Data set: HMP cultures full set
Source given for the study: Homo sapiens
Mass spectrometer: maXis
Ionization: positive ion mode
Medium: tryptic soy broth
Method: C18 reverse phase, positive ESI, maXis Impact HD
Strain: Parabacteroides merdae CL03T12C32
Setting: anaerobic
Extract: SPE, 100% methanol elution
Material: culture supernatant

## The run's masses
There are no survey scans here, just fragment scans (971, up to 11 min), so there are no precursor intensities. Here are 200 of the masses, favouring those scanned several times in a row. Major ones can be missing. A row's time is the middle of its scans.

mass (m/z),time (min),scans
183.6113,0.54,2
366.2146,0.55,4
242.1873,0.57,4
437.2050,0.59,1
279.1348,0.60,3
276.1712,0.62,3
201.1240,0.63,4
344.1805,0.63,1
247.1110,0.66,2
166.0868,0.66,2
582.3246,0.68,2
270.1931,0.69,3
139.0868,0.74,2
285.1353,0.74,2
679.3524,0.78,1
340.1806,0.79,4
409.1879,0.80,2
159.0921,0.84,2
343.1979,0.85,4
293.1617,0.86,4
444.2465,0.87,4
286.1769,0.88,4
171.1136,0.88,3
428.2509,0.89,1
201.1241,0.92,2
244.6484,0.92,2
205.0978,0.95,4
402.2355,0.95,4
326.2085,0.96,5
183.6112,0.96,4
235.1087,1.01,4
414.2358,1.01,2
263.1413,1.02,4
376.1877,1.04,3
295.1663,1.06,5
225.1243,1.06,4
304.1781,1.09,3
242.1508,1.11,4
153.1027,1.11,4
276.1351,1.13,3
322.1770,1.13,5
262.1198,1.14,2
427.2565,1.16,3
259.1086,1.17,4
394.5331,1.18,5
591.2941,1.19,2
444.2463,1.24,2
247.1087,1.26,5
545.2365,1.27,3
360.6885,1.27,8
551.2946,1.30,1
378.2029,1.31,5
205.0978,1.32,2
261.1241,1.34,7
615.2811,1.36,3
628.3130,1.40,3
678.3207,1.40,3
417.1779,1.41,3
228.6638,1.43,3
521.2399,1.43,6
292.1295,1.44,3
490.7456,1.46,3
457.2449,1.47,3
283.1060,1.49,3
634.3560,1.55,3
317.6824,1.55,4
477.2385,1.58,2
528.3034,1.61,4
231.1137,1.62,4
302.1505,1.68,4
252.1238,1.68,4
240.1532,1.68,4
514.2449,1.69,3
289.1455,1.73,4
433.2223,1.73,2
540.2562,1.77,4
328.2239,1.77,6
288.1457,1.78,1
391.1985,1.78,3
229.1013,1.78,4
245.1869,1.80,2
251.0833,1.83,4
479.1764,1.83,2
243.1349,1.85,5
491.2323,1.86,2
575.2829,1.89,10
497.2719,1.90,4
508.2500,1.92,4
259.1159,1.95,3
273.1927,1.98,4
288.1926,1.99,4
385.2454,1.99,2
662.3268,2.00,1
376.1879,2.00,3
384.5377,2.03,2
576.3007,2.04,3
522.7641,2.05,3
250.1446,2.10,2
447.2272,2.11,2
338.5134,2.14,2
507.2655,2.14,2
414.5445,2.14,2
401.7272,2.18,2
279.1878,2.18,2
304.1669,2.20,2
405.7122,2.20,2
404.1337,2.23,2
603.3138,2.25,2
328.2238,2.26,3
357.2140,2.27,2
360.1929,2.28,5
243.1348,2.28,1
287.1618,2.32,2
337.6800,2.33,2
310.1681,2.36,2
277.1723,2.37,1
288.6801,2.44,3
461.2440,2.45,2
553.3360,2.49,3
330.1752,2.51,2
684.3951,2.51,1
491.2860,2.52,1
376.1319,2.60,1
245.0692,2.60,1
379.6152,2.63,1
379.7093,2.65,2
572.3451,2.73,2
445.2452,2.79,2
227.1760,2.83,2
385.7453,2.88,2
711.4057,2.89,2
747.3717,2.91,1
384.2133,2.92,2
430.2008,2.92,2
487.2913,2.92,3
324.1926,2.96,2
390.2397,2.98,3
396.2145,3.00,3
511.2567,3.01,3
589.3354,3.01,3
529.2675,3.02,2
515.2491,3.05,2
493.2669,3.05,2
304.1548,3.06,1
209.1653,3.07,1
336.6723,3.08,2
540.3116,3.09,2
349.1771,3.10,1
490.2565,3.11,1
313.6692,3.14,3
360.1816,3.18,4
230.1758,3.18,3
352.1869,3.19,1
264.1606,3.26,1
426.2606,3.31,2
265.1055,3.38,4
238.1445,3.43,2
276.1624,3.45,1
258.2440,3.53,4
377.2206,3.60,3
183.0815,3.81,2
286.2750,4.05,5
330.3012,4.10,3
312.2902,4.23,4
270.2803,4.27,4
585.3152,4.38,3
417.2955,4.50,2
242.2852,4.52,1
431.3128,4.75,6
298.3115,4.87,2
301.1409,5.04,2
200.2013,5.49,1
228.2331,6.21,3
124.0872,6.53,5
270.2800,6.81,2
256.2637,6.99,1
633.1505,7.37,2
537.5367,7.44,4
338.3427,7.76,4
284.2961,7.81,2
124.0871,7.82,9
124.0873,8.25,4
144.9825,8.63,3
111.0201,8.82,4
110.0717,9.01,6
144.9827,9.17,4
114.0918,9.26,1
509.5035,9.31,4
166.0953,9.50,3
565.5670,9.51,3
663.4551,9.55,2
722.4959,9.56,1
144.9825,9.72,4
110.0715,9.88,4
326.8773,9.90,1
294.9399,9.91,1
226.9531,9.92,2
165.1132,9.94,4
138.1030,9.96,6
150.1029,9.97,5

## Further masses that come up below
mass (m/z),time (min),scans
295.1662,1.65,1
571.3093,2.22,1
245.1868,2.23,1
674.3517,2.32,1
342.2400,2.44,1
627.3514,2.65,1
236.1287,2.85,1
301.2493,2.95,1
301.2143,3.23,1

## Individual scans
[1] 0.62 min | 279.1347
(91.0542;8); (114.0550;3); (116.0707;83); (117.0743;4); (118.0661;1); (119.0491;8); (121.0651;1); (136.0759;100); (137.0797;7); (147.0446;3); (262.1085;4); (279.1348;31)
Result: The precursor loses H3N (ammonia) to 262.1085. Marker ions: 136.0759 tyrosine immonium, 91.0542 benzyl/tropylium. tyrosyl-proline, C14H18N2O4, [M+H]+, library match (level 2). SMILES NC(Cc1ccc(O)cc1)C(=O)N1CCCC1C(=O)O

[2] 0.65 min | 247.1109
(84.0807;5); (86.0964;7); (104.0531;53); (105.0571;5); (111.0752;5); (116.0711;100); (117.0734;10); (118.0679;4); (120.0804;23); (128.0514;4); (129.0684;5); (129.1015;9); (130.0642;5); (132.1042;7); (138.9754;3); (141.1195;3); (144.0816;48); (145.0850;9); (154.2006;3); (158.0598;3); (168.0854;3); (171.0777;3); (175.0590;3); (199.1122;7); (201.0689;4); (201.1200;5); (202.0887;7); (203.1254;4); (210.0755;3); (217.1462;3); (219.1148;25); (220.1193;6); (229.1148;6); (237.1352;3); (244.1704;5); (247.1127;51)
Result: [M+H]+ of C10H18N2O3S; probably Methionylproline, CSCCC(N)C(=O)N1CCCC1C(=O)O or a near isomer.

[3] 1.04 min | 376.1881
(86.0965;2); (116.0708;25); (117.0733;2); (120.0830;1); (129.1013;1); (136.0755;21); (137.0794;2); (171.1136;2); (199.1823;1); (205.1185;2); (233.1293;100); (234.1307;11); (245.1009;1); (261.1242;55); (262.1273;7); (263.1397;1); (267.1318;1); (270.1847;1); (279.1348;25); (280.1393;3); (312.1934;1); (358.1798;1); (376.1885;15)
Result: [M+H]+ of C19H25N3O5; probably Pro-Tyr-Pro, O=C(NC(Cc1ccc(O)cc1)C(=O)N1CCCC1C(=O)O)C1CCCN1 or a near isomer.

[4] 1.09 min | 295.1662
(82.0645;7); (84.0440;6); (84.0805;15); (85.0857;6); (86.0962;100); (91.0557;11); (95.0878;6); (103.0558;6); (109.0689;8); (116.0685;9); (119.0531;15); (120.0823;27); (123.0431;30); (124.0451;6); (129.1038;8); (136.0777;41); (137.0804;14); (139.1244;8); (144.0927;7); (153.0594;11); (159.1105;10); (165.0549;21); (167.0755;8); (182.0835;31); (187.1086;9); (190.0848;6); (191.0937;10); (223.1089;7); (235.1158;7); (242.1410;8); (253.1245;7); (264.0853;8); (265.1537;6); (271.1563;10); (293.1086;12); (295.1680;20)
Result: [M+H]+ of C15H22N2O4; probably H-Leu-Tyr-OH, CC(C)CC(N)C(=O)NC(Cc1ccc(O)cc1)C(=O)O or a near isomer.
Ranked candidates for C15H22N2O4 [M+H]+: H-Leu-Tyr-OH, CC(C)CC(N)C(=O)NC(Cc1ccc(O)cc1)C(=O)O (43%); Ile-Tyr, CCC(C)C(N)C(=O)NC(Cc1ccc(O)cc1)C(=O)O (6%); something else (51%)

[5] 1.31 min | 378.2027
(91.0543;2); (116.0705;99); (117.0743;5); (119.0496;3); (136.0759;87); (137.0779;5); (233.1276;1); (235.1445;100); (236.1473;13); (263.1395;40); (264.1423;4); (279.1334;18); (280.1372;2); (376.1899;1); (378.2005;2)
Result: [M+H]+ of C19H27N3O5; probably Tyr-Val-Pro, CC(C)C(NC(=O)C(N)Cc1ccc(O)cc1)C(=O)N1CCCC1C(=O)O or a near isomer.

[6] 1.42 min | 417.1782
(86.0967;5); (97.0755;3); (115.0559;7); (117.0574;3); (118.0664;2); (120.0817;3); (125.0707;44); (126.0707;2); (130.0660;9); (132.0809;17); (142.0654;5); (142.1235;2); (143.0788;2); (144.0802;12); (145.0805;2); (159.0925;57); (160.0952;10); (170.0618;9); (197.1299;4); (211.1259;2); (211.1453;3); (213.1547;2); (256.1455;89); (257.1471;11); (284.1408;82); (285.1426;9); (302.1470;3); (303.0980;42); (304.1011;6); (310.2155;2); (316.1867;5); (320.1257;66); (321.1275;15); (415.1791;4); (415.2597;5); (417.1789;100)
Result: Fragment formulas: 284.1408 C16H18N3O2+, 256.1455 C15H18N3O+. [M+H]+ of C20H24N4O6; probably O=C(O)CC(NC(=O)C(Cc1c[nH]c2ccccc12)NC(=O)C1CCCN1)C(=O)O or a near isomer.

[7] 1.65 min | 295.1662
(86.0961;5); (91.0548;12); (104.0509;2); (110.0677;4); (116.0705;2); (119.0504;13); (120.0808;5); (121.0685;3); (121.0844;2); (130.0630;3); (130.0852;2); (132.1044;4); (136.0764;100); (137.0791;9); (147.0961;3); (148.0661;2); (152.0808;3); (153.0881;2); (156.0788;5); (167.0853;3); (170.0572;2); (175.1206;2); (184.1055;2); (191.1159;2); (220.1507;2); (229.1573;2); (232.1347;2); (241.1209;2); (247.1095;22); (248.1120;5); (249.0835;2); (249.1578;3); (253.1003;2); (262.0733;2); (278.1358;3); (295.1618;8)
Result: Marker ions: 136.0764 tyrosine immonium, 91.0548 benzyl/tropylium, 86.0961 leucine/isoleucine immonium. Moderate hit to H-Tyr-Leu-OH, CC(C)CC(NC(=O)C(N)Cc1ccc(O)cc1)C(=O)O; C15H22N2O4 as [M+H]+. The formula is firmer than the structure. Could also be H-Tyr-Ile-OH (CCC(C)C(NC(=O)C(N)Cc1ccc(O)cc1)C(=O)O).

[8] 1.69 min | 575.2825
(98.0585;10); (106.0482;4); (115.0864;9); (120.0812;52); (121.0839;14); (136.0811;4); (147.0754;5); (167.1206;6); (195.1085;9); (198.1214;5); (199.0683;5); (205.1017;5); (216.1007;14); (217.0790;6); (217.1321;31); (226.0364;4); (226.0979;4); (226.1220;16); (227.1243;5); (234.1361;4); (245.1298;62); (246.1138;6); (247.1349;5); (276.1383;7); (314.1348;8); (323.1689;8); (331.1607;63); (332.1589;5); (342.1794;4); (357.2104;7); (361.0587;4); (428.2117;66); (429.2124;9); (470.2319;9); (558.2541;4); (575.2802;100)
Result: [M+H]+ of C27H38N6O8; probably NC(=O)CCC(NC(=O)C1CCCN1C(=O)C1CCCN1C(=O)C(N)Cc1ccccc1)C(=O)NC(CO)C(=O)O or a near isomer.

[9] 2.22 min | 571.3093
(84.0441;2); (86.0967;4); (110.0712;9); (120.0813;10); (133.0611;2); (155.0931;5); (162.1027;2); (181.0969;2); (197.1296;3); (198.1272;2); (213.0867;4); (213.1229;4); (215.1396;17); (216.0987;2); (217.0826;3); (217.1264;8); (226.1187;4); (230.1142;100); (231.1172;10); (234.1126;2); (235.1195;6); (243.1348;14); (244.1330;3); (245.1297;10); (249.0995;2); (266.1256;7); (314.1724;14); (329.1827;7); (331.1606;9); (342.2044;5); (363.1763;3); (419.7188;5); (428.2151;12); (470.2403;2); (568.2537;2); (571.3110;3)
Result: [M+H]+ of C25H42N6O9; a weak lead is CCC(C)C(NC(=O)C(N)CCC(=O)O)C(=O)NC(C(=O)N1CCCC1C(=O)NC(CC(N)=O)C(=O)O)C(C)C or something close to it.
Ranked candidates for C25H42N6O9 [M+H]+: CCC(C)C(NC(=O)C(N)CCC(=O)O)C(=O)NC(C(=O)N1CCCC1C(=O)NC(CC(N)=O)C(=O)O)C(C)C (13%); something else (87%)

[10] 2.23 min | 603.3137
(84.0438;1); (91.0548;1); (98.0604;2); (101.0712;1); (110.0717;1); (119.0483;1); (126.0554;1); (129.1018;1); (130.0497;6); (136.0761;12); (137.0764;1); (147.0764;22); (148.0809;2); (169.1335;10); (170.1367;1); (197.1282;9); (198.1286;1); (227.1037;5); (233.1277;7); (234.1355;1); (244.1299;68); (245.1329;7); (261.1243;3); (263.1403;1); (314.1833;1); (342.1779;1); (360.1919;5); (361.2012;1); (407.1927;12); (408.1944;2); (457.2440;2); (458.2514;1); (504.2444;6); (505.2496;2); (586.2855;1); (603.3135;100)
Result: Peaks explained: 407.1927 C19H27N4O6+, 244.1299 C10H18N3O4+, 147.0764 C5H11N2O3+, 136.0761 C8H10NO+. [M+H]+ of C29H42N6O8; probably CC(C)C(N)C(=O)N1CCCC1C(=O)NC(Cc1ccc(O)cc1)C(=O)N1CCCC1C(=O)NC(CCC(N)=O)C(=O)O or a near isomer. Class: Polypeptides.

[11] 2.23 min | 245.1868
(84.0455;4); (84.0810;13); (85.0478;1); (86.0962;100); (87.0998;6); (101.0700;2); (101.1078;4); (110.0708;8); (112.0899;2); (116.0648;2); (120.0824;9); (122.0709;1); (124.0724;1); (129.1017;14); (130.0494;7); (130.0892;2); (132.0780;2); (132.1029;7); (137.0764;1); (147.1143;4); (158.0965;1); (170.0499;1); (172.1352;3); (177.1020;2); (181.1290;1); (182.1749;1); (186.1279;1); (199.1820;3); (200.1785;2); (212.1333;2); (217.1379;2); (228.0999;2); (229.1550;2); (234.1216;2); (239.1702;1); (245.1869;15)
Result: [M+H]+ of C12H24N2O3; probably H-Ile-Leu-OH, CCC(C)C(N)C(=O)NC(CC(C)C)C(=O)O or a near isomer.

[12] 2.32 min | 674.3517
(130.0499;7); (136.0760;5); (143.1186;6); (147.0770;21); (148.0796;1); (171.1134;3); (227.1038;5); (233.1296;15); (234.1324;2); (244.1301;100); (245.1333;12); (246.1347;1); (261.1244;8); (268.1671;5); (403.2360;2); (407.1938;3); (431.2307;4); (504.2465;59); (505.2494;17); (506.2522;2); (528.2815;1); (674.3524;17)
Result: [M+H]+ of C32H47N7O9; a weak lead is CC(N)C(=O)NC(C(=O)N1CCCC1C(=O)NC(Cc1ccc(O)cc1)C(=O)N1CCCC1C(=O)NC(CCC(N)=O)C(=O)O)C(C)C or something close to it.

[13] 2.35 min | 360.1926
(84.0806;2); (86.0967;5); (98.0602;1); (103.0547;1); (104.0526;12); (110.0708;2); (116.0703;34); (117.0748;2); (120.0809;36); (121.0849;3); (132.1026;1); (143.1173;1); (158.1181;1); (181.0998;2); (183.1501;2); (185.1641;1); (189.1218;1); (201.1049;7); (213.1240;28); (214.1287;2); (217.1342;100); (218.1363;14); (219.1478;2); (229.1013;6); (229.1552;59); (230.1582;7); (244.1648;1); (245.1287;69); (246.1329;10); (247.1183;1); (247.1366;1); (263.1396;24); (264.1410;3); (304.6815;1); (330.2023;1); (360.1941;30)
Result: [M+H]+ of C19H25N3O4; probably Pro-Phe-Pro, O=C(NC(Cc1ccccc1)C(=O)N1CCCC1C(=O)O)C1CCCN1 or a near isomer.

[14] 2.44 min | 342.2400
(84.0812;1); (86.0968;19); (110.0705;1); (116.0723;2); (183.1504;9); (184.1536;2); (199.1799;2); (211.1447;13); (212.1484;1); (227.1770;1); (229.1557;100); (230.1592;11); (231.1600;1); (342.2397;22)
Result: [M+H]+ of C17H31N3O4: diprotin A, CCC(C)C(N)C(=O)N1CCCC1C(=O)NC(C(=O)O)C(C)CC, or an isomer much like it.
Ranked candidates for C17H31N3O4 [M+H]+: diprotin A, CCC(C)C(N)C(=O)N1CCCC1C(=O)NC(C(=O)O)C(C)CC (20%); Leu-Pro-Ile, CCC(C)C(NC(=O)C1CCCN1C(=O)C(N)CC(C)C)C(=O)O (7%); Ile-Pro-Leu, CCC(C)C(N)C(=O)N1CCCC1C(=O)NC(CC(C)C)C(=O)O (6%); Leu-Pro-Leu, CC(C)CC(N)C(=O)N1CCCC1C(=O)NC(CC(C)C)C(=O)O (5%); something else (62%)

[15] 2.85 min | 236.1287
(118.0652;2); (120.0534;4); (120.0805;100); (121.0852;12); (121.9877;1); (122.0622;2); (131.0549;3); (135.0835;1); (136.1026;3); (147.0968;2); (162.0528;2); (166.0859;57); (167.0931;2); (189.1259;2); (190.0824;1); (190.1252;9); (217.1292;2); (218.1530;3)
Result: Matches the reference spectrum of Phe-C4:0. Formula C13H17NO3, ion [M+H]+, structure CCCC(=O)NC(Cc1ccccc1)C(=O)O.

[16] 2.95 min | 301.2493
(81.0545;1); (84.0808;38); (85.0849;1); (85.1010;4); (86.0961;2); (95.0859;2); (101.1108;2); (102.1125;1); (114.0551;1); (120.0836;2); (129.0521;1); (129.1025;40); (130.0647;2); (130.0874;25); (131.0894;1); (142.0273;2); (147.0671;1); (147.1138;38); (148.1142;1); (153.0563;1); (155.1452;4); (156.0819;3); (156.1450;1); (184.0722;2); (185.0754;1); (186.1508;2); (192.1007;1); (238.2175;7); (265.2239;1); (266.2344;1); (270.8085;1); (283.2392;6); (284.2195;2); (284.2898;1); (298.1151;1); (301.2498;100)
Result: Precursor loses H2O to 283.2392. Assigned ions: 147.1138 C6H15N2O2+, 129.1025 C6H13N2O+, 84.0808 C5H10N+. [M+H]+ of C16H32N2O3; best candidate, uncertain: Lys-C10:0, CCCCCCCCCC(=O)NC(CCCCN)C(=O)O.
Ranked candidates for C16H32N2O3 [M+H]+: Lys-C10:0, CCCCCCCCCC(=O)NC(CCCCN)C(=O)O (64%); something else (36%)

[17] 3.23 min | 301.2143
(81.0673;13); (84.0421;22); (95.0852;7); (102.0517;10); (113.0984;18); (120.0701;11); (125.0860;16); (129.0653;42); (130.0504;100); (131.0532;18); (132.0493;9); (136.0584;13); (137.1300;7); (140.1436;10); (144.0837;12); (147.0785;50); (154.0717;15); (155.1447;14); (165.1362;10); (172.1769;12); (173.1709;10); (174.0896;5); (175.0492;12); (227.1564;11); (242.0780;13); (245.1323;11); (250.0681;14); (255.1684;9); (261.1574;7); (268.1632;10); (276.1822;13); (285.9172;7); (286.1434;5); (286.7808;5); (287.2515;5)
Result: Assigned ions: 140.1436 C9H18N+, 130.0504 C5H8NO3+, 129.0653 C5H9N2O2+, 95.0852 C7H11+. [M+H]+ of C15H28N2O4; probably Gln-C10:0, CCCCCCCCCC(=O)NC(CCC(N)=O)C(=O)O or a near isomer.

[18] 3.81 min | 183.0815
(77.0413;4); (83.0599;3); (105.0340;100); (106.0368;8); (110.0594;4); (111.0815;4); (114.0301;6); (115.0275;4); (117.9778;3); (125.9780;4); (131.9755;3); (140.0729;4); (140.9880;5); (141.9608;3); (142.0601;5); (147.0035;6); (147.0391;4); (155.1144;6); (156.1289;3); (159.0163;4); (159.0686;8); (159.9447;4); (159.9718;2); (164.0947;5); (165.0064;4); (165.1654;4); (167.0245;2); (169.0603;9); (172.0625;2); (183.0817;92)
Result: Precursor loses C6H6 to 105.0340. Likely Benzophenone, O=C(c1ccccc1)c1ccccc1 (C13H10O, [M+H]+). A better scan would help confirm this.
Ranked candidates for C13H10O [M+H]+: Benzophenone, O=C(c1ccccc1)c1ccccc1 (86%); something else (14%)

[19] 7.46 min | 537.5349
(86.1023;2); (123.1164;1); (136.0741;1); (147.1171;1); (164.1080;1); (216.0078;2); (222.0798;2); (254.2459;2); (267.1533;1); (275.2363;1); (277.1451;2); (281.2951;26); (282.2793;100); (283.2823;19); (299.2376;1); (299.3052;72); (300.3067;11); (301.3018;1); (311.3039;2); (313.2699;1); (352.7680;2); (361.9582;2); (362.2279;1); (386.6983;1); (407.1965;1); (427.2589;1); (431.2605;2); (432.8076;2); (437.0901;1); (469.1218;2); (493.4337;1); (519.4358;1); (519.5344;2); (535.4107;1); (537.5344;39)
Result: [M+H]+ of C34H68N2O2; a weak lead is N-[2-(hexadecanoylamino)ethyl]hexadecanamide, CCCCCCCCCCCCCCCC(=O)NCCNC(=O)CCCCCCCCCCCCCCC or something close to it.

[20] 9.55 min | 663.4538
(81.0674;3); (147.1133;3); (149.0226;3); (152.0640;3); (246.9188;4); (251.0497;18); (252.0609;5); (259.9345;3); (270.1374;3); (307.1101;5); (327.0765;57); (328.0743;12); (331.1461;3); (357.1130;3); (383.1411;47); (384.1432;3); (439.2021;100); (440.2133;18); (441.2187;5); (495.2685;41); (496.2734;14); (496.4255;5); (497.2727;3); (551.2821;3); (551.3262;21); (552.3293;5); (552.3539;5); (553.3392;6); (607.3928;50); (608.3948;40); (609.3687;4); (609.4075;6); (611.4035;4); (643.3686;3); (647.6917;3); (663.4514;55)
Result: Fragment formulas: 607.3928 C38H56O4P+, 439.2021 C26H32O4P+, 327.0765 C18H16O4P+. Tentative: Tris(2,4-di-tert-butylphenyl)phosphate (C42H63O4P, [M+H]+), CC(C)(C)c1ccc(OP(=O)(Oc2ccc(C(C)(C)C)cc2C(C)(C)C)Oc2ccc(C(C)(C)C)cc2C(C)(C)C)c(C(C)(C)C)c1, or a close isomer.

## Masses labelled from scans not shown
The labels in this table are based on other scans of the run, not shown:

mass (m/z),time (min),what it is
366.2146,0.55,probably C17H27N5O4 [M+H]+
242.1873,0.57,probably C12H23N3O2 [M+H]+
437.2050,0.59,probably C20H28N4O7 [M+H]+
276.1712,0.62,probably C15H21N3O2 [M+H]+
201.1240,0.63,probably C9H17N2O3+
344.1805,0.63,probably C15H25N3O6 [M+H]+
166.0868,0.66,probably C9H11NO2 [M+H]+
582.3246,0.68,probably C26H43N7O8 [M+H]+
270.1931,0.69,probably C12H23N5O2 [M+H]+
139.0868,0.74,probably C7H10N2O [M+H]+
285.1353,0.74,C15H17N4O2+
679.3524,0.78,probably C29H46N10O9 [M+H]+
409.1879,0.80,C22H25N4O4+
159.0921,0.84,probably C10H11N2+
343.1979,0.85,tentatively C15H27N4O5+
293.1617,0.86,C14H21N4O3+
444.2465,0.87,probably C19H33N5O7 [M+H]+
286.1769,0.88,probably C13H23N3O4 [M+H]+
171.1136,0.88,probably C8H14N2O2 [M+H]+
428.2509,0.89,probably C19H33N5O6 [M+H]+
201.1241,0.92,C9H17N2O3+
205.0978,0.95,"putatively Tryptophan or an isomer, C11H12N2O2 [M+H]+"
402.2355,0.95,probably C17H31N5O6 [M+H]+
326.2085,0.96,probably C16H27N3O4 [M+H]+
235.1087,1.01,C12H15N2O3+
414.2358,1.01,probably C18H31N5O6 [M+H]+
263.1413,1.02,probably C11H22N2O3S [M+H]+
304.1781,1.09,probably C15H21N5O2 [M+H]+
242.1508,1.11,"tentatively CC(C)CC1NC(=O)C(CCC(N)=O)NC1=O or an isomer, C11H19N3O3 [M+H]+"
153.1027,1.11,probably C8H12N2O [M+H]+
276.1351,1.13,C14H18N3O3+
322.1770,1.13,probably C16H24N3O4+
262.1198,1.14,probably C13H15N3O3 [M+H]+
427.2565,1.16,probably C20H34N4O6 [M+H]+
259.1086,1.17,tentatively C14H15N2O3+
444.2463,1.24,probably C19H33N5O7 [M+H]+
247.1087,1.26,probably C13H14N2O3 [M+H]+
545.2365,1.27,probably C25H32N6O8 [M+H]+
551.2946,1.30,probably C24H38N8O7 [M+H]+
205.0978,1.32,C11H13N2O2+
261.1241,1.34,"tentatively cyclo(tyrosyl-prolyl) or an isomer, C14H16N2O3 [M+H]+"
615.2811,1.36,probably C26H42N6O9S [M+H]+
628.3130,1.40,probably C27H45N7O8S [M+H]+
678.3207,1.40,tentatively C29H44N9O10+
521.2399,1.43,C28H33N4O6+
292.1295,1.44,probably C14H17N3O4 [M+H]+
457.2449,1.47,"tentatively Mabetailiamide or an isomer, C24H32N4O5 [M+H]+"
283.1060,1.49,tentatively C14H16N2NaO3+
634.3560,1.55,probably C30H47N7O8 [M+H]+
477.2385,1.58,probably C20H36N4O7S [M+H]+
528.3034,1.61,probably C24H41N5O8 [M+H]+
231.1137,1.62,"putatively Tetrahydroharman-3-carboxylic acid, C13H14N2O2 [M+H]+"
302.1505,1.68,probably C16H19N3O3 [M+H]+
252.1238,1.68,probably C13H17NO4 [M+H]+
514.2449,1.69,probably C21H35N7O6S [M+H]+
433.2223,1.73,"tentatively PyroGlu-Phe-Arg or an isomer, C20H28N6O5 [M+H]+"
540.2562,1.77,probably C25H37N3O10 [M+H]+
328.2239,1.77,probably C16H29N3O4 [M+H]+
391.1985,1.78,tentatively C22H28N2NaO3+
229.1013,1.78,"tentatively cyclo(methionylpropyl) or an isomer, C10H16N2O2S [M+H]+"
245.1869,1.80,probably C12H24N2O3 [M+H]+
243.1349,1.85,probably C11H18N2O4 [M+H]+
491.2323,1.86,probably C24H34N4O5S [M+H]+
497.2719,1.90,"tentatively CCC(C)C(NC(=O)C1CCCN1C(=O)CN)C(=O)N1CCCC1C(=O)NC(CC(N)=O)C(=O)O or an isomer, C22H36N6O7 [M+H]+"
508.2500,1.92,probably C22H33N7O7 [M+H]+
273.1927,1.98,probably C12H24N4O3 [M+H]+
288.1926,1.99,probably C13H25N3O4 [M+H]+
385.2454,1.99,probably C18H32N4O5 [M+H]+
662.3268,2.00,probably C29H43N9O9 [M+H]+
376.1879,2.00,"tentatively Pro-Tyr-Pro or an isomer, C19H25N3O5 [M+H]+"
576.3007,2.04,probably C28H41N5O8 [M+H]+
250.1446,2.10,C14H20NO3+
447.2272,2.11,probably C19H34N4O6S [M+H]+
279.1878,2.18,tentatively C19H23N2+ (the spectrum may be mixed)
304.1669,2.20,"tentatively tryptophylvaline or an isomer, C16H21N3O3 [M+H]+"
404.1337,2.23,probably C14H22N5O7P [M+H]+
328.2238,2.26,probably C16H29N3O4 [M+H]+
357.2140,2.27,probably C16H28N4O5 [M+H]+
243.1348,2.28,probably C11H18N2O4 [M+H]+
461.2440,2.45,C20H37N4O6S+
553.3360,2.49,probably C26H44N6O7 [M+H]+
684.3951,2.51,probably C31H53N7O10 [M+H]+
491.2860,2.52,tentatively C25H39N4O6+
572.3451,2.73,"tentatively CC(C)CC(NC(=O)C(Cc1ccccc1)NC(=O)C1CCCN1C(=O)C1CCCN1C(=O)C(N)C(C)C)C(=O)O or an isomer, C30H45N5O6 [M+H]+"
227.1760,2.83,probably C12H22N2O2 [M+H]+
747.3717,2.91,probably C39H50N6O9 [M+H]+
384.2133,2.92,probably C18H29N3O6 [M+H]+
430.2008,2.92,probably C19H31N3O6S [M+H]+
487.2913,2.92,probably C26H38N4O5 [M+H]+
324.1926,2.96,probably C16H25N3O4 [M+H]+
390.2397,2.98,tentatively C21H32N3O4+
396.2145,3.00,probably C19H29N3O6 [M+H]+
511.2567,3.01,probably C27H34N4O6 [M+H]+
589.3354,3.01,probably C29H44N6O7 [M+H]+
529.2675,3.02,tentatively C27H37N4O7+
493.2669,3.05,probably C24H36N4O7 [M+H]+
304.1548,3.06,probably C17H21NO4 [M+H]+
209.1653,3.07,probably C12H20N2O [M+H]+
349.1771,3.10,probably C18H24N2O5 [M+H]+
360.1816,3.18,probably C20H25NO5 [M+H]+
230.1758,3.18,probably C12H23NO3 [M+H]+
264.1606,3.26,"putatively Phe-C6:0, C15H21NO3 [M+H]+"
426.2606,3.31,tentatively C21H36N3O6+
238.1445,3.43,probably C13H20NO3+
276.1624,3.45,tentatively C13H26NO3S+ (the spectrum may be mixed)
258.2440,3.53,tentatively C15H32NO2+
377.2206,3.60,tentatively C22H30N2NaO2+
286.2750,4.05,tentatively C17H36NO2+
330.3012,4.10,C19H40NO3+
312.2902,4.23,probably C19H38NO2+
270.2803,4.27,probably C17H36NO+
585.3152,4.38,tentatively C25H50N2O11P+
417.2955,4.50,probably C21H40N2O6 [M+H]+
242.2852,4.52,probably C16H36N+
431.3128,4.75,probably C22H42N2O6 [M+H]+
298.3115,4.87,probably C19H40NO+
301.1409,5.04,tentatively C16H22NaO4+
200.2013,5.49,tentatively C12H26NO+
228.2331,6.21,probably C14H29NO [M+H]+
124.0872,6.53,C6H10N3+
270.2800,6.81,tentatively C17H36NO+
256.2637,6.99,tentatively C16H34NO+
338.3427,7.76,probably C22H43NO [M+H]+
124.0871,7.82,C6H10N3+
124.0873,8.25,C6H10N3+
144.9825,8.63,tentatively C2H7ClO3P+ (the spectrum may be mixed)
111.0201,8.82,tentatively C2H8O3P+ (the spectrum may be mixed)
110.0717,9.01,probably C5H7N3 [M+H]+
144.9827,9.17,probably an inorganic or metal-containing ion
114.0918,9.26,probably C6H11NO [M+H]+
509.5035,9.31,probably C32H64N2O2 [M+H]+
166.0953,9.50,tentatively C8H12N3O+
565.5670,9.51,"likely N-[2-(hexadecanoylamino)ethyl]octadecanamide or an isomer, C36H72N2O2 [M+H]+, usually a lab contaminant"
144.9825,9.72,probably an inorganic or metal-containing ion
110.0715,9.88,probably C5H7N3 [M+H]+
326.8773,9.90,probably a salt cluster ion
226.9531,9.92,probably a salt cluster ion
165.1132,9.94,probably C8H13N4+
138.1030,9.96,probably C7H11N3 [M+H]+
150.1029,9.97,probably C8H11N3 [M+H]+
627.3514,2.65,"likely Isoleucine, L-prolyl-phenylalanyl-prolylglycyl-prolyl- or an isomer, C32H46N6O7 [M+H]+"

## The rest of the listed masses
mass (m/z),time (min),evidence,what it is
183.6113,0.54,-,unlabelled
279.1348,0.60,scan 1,"putatively tyrosyl-proline, C14H18N2O4 [M+H]+"
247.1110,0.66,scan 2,"likely Methionylproline or an isomer, C10H18N2O3S [M+H]+"
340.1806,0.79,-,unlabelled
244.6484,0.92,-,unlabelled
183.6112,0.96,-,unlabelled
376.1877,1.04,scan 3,"likely Pro-Tyr-Pro or an isomer, C19H25N3O5 [M+H]+"
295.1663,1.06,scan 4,"likely H-Leu-Tyr-OH or an isomer, C15H22N2O4 [M+H]+"
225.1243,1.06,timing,probably [M+H-NH3]+ of the molecule that gives 242.1508 (tentatively CC(C)CC1NC(=O)C(CCC(N)=O)NC1=O or an isomer)
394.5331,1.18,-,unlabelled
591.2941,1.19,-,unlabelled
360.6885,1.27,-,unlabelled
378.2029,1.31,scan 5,"likely Tyr-Val-Pro or an isomer, C19H27N3O5 [M+H]+"
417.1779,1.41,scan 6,"likely O=C(O)CC(NC(=O)C(Cc1c[nH]c2ccccc12)NC(=O)C1CCCN1)C(=O)O or an isomer, C20H24N4O6 [M+H]+"
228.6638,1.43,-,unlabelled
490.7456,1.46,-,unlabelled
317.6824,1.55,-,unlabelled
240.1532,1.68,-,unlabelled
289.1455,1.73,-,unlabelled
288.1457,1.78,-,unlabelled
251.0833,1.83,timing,probably [M+Na]+ of the molecule that gives 229.1013 (tentatively cyclo(methionylpropyl) or an isomer)
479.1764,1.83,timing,probably [2M+Na]+ of the molecule that gives 229.1013 (tentatively cyclo(methionylpropyl) or an isomer)
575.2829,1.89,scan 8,"likely NC(=O)CCC(NC(=O)C1CCCN1C(=O)C1CCCN1C(=O)C(N)Cc1ccccc1)C(=O)NC(CO)C(=O)O or an isomer, C27H38N6O8 [M+H]+"
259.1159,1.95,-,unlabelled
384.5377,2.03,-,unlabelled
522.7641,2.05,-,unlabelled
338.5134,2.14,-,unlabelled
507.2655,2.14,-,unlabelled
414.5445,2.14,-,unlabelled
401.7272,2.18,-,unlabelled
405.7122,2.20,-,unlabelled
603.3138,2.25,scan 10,"likely CC(C)C(N)C(=O)N1CCCC1C(=O)NC(Cc1ccc(O)cc1)C(=O)N1CCCC1C(=O)NC(CCC(N)=O)C(=O)O or an isomer, C29H42N6O8 [M+H]+"
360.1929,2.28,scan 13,"likely Pro-Phe-Pro or an isomer, C19H25N3O4 [M+H]+"
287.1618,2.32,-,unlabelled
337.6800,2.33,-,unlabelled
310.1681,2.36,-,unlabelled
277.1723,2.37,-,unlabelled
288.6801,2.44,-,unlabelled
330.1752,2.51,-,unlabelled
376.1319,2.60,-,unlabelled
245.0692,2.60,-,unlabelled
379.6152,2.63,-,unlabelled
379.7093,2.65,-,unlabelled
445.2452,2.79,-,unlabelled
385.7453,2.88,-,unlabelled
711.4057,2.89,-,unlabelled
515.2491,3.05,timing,probably [M+Na]+ of the molecule that gives 493.2669 (C24H36N4O7)
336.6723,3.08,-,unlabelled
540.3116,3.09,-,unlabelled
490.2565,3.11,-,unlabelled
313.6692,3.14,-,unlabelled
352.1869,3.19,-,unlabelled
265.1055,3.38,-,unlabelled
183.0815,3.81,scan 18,"likely Benzophenone, C13H10O [M+H]+, usually a lab contaminant"
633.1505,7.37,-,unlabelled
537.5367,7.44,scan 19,"tentatively N-[2-(hexadecanoylamino)ethyl]hexadecanamide or an isomer, C34H68N2O2 [M+H]+, usually a lab contaminant"
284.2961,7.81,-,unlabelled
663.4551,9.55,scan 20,"tentatively Tris(2,4-di-tert-butylphenyl)phosphate or an isomer, C42H63O4P [M+H]+, usually a lab contaminant"
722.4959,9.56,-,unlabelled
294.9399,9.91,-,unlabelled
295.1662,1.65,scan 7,"tentatively H-Tyr-Leu-OH or an isomer, C15H22N2O4 [M+H]+"
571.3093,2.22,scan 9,"tentatively CCC(C)C(NC(=O)C(N)CCC(=O)O)C(=O)NC(C(=O)N1CCCC1C(=O)NC(CC(N)=O)C(=O)O)C(C)C or an isomer, C25H42N6O9 [M+H]+"
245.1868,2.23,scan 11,"likely H-Ile-Leu-OH or an isomer, C12H24N2O3 [M+H]+"
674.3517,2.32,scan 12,"tentatively CC(N)C(=O)NC(C(=O)N1CCCC1C(=O)NC(Cc1ccc(O)cc1)C(=O)N1CCCC1C(=O)NC(CCC(N)=O)C(=O)O)C(C)C or an isomer, C32H47N7O9 [M+H]+"
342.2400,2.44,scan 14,"diprotin A or an isomer, C17H31N3O4 [M+H]+"
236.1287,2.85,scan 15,"putatively Phe-C4:0, C13H17NO3 [M+H]+"
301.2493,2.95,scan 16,"tentatively Lys-C10:0, C16H32N2O3 [M+H]+"
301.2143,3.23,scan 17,"likely Gln-C10:0 or an isomer, C15H28N2O4 [M+H]+"

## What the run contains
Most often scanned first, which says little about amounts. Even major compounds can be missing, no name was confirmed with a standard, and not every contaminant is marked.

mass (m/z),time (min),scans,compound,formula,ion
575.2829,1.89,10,likely NC(=O)CCC(NC(=O)C1CCCN1C(=O)C1CCCN1C(=O)C(N)Cc1ccccc1)C(=O)NC(CO)C(=O)O or an isomer,C27H38N6O8,[M+H]+
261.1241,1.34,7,tentatively cyclo(tyrosyl-prolyl) or an isomer,C14H16N2O3,[M+H]+
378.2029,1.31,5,likely Tyr-Val-Pro or an isomer,C19H27N3O5,[M+H]+
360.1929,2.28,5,likely Pro-Phe-Pro or an isomer,C19H25N3O4,[M+H]+
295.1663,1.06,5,likely H-Leu-Tyr-OH or an isomer,C15H22N2O4,[M+H]+
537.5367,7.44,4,"tentatively N-[2-(hexadecanoylamino)ethyl]hexadecanamide or an isomer, usually a lab contaminant",C34H68N2O2,[M+H]+
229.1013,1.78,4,tentatively cyclo(methionylpropyl) or an isomer,C10H16N2O2S,[M+H]+
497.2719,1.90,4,tentatively CCC(C)C(NC(=O)C1CCCN1C(=O)CN)C(=O)N1CCCC1C(=O)NC(CC(N)=O)C(=O)O or an isomer,C22H36N6O7,[M+H]+
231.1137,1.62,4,putatively Tetrahydroharman-3-carboxylic acid,C13H14N2O2,[M+H]+
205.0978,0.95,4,putatively Tryptophan or an isomer,C11H12N2O2,[M+H]+
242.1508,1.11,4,tentatively CC(C)CC1NC(=O)C(CCC(N)=O)NC1=O or an isomer,C11H19N3O3,[M+H]+
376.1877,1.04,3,likely Pro-Tyr-Pro or an isomer,C19H25N3O5,[M+H]+
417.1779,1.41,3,likely O=C(O)CC(NC(=O)C(Cc1c[nH]c2ccccc12)NC(=O)C1CCCN1)C(=O)O or an isomer,C20H24N4O6,[M+H]+
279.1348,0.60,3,putatively tyrosyl-proline,C14H18N2O4,[M+H]+
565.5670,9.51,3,"likely N-[2-(hexadecanoylamino)ethyl]octadecanamide or an isomer, usually a lab contaminant",C36H72N2O2,[M+H]+
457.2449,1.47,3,tentatively Mabetailiamide or an isomer,C24H32N4O5,[M+H]+
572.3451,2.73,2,tentatively CC(C)CC(NC(=O)C(Cc1ccccc1)NC(=O)C1CCCN1C(=O)C1CCCN1C(=O)C(N)C(C)C)C(=O)O or an isomer,C30H45N5O6,[M+H]+
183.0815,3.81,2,"likely Benzophenone, usually a lab contaminant",C13H10O,[M+H]+
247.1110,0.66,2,likely Methionylproline or an isomer,C10H18N2O3S,[M+H]+
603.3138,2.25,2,likely CC(C)C(N)C(=O)N1CCCC1C(=O)NC(Cc1ccc(O)cc1)C(=O)N1CCCC1C(=O)NC(CCC(N)=O)C(=O)O or an isomer,C29H42N6O8,[M+H]+
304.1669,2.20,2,tentatively tryptophylvaline or an isomer,C16H21N3O3,[M+H]+
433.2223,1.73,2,tentatively PyroGlu-Phe-Arg or an isomer,C20H28N6O5,[M+H]+
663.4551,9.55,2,"tentatively Tris(2,4-di-tert-butylphenyl)phosphate or an isomer, usually a lab contaminant",C42H63O4P,[M+H]+
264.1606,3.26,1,putatively Phe-C6:0,C15H21NO3,[M+H]+
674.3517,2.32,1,tentatively CC(N)C(=O)NC(C(=O)N1CCCC1C(=O)NC(Cc1ccc(O)cc1)C(=O)N1CCCC1C(=O)NC(CCC(N)=O)C(=O)O)C(C)C or an isomer,C32H47N7O9,[M+H]+
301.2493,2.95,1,tentatively Lys-C10:0,C16H32N2O3,[M+H]+
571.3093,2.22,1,tentatively CCC(C)C(NC(=O)C(N)CCC(=O)O)C(=O)NC(C(=O)N1CCCC1C(=O)NC(CC(N)=O)C(=O)O)C(C)C or an isomer,C25H42N6O9,[M+H]+
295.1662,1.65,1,tentatively H-Tyr-Leu-OH or an isomer,C15H22N2O4,[M+H]+
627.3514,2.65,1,"likely Isoleucine, L-prolyl-phenylalanyl-prolylglycyl-prolyl- or an isomer",C32H46N6O7,[M+H]+
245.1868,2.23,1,likely H-Ile-Leu-OH or an isomer,C12H24N2O3,[M+H]+
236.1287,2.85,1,putatively Phe-C4:0,C13H17NO3,[M+H]+
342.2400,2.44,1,diprotin A or an isomer,C17H31N3O4,[M+H]+
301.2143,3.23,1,likely Gln-C10:0 or an isomer,C15H28N2O4,[M+H]+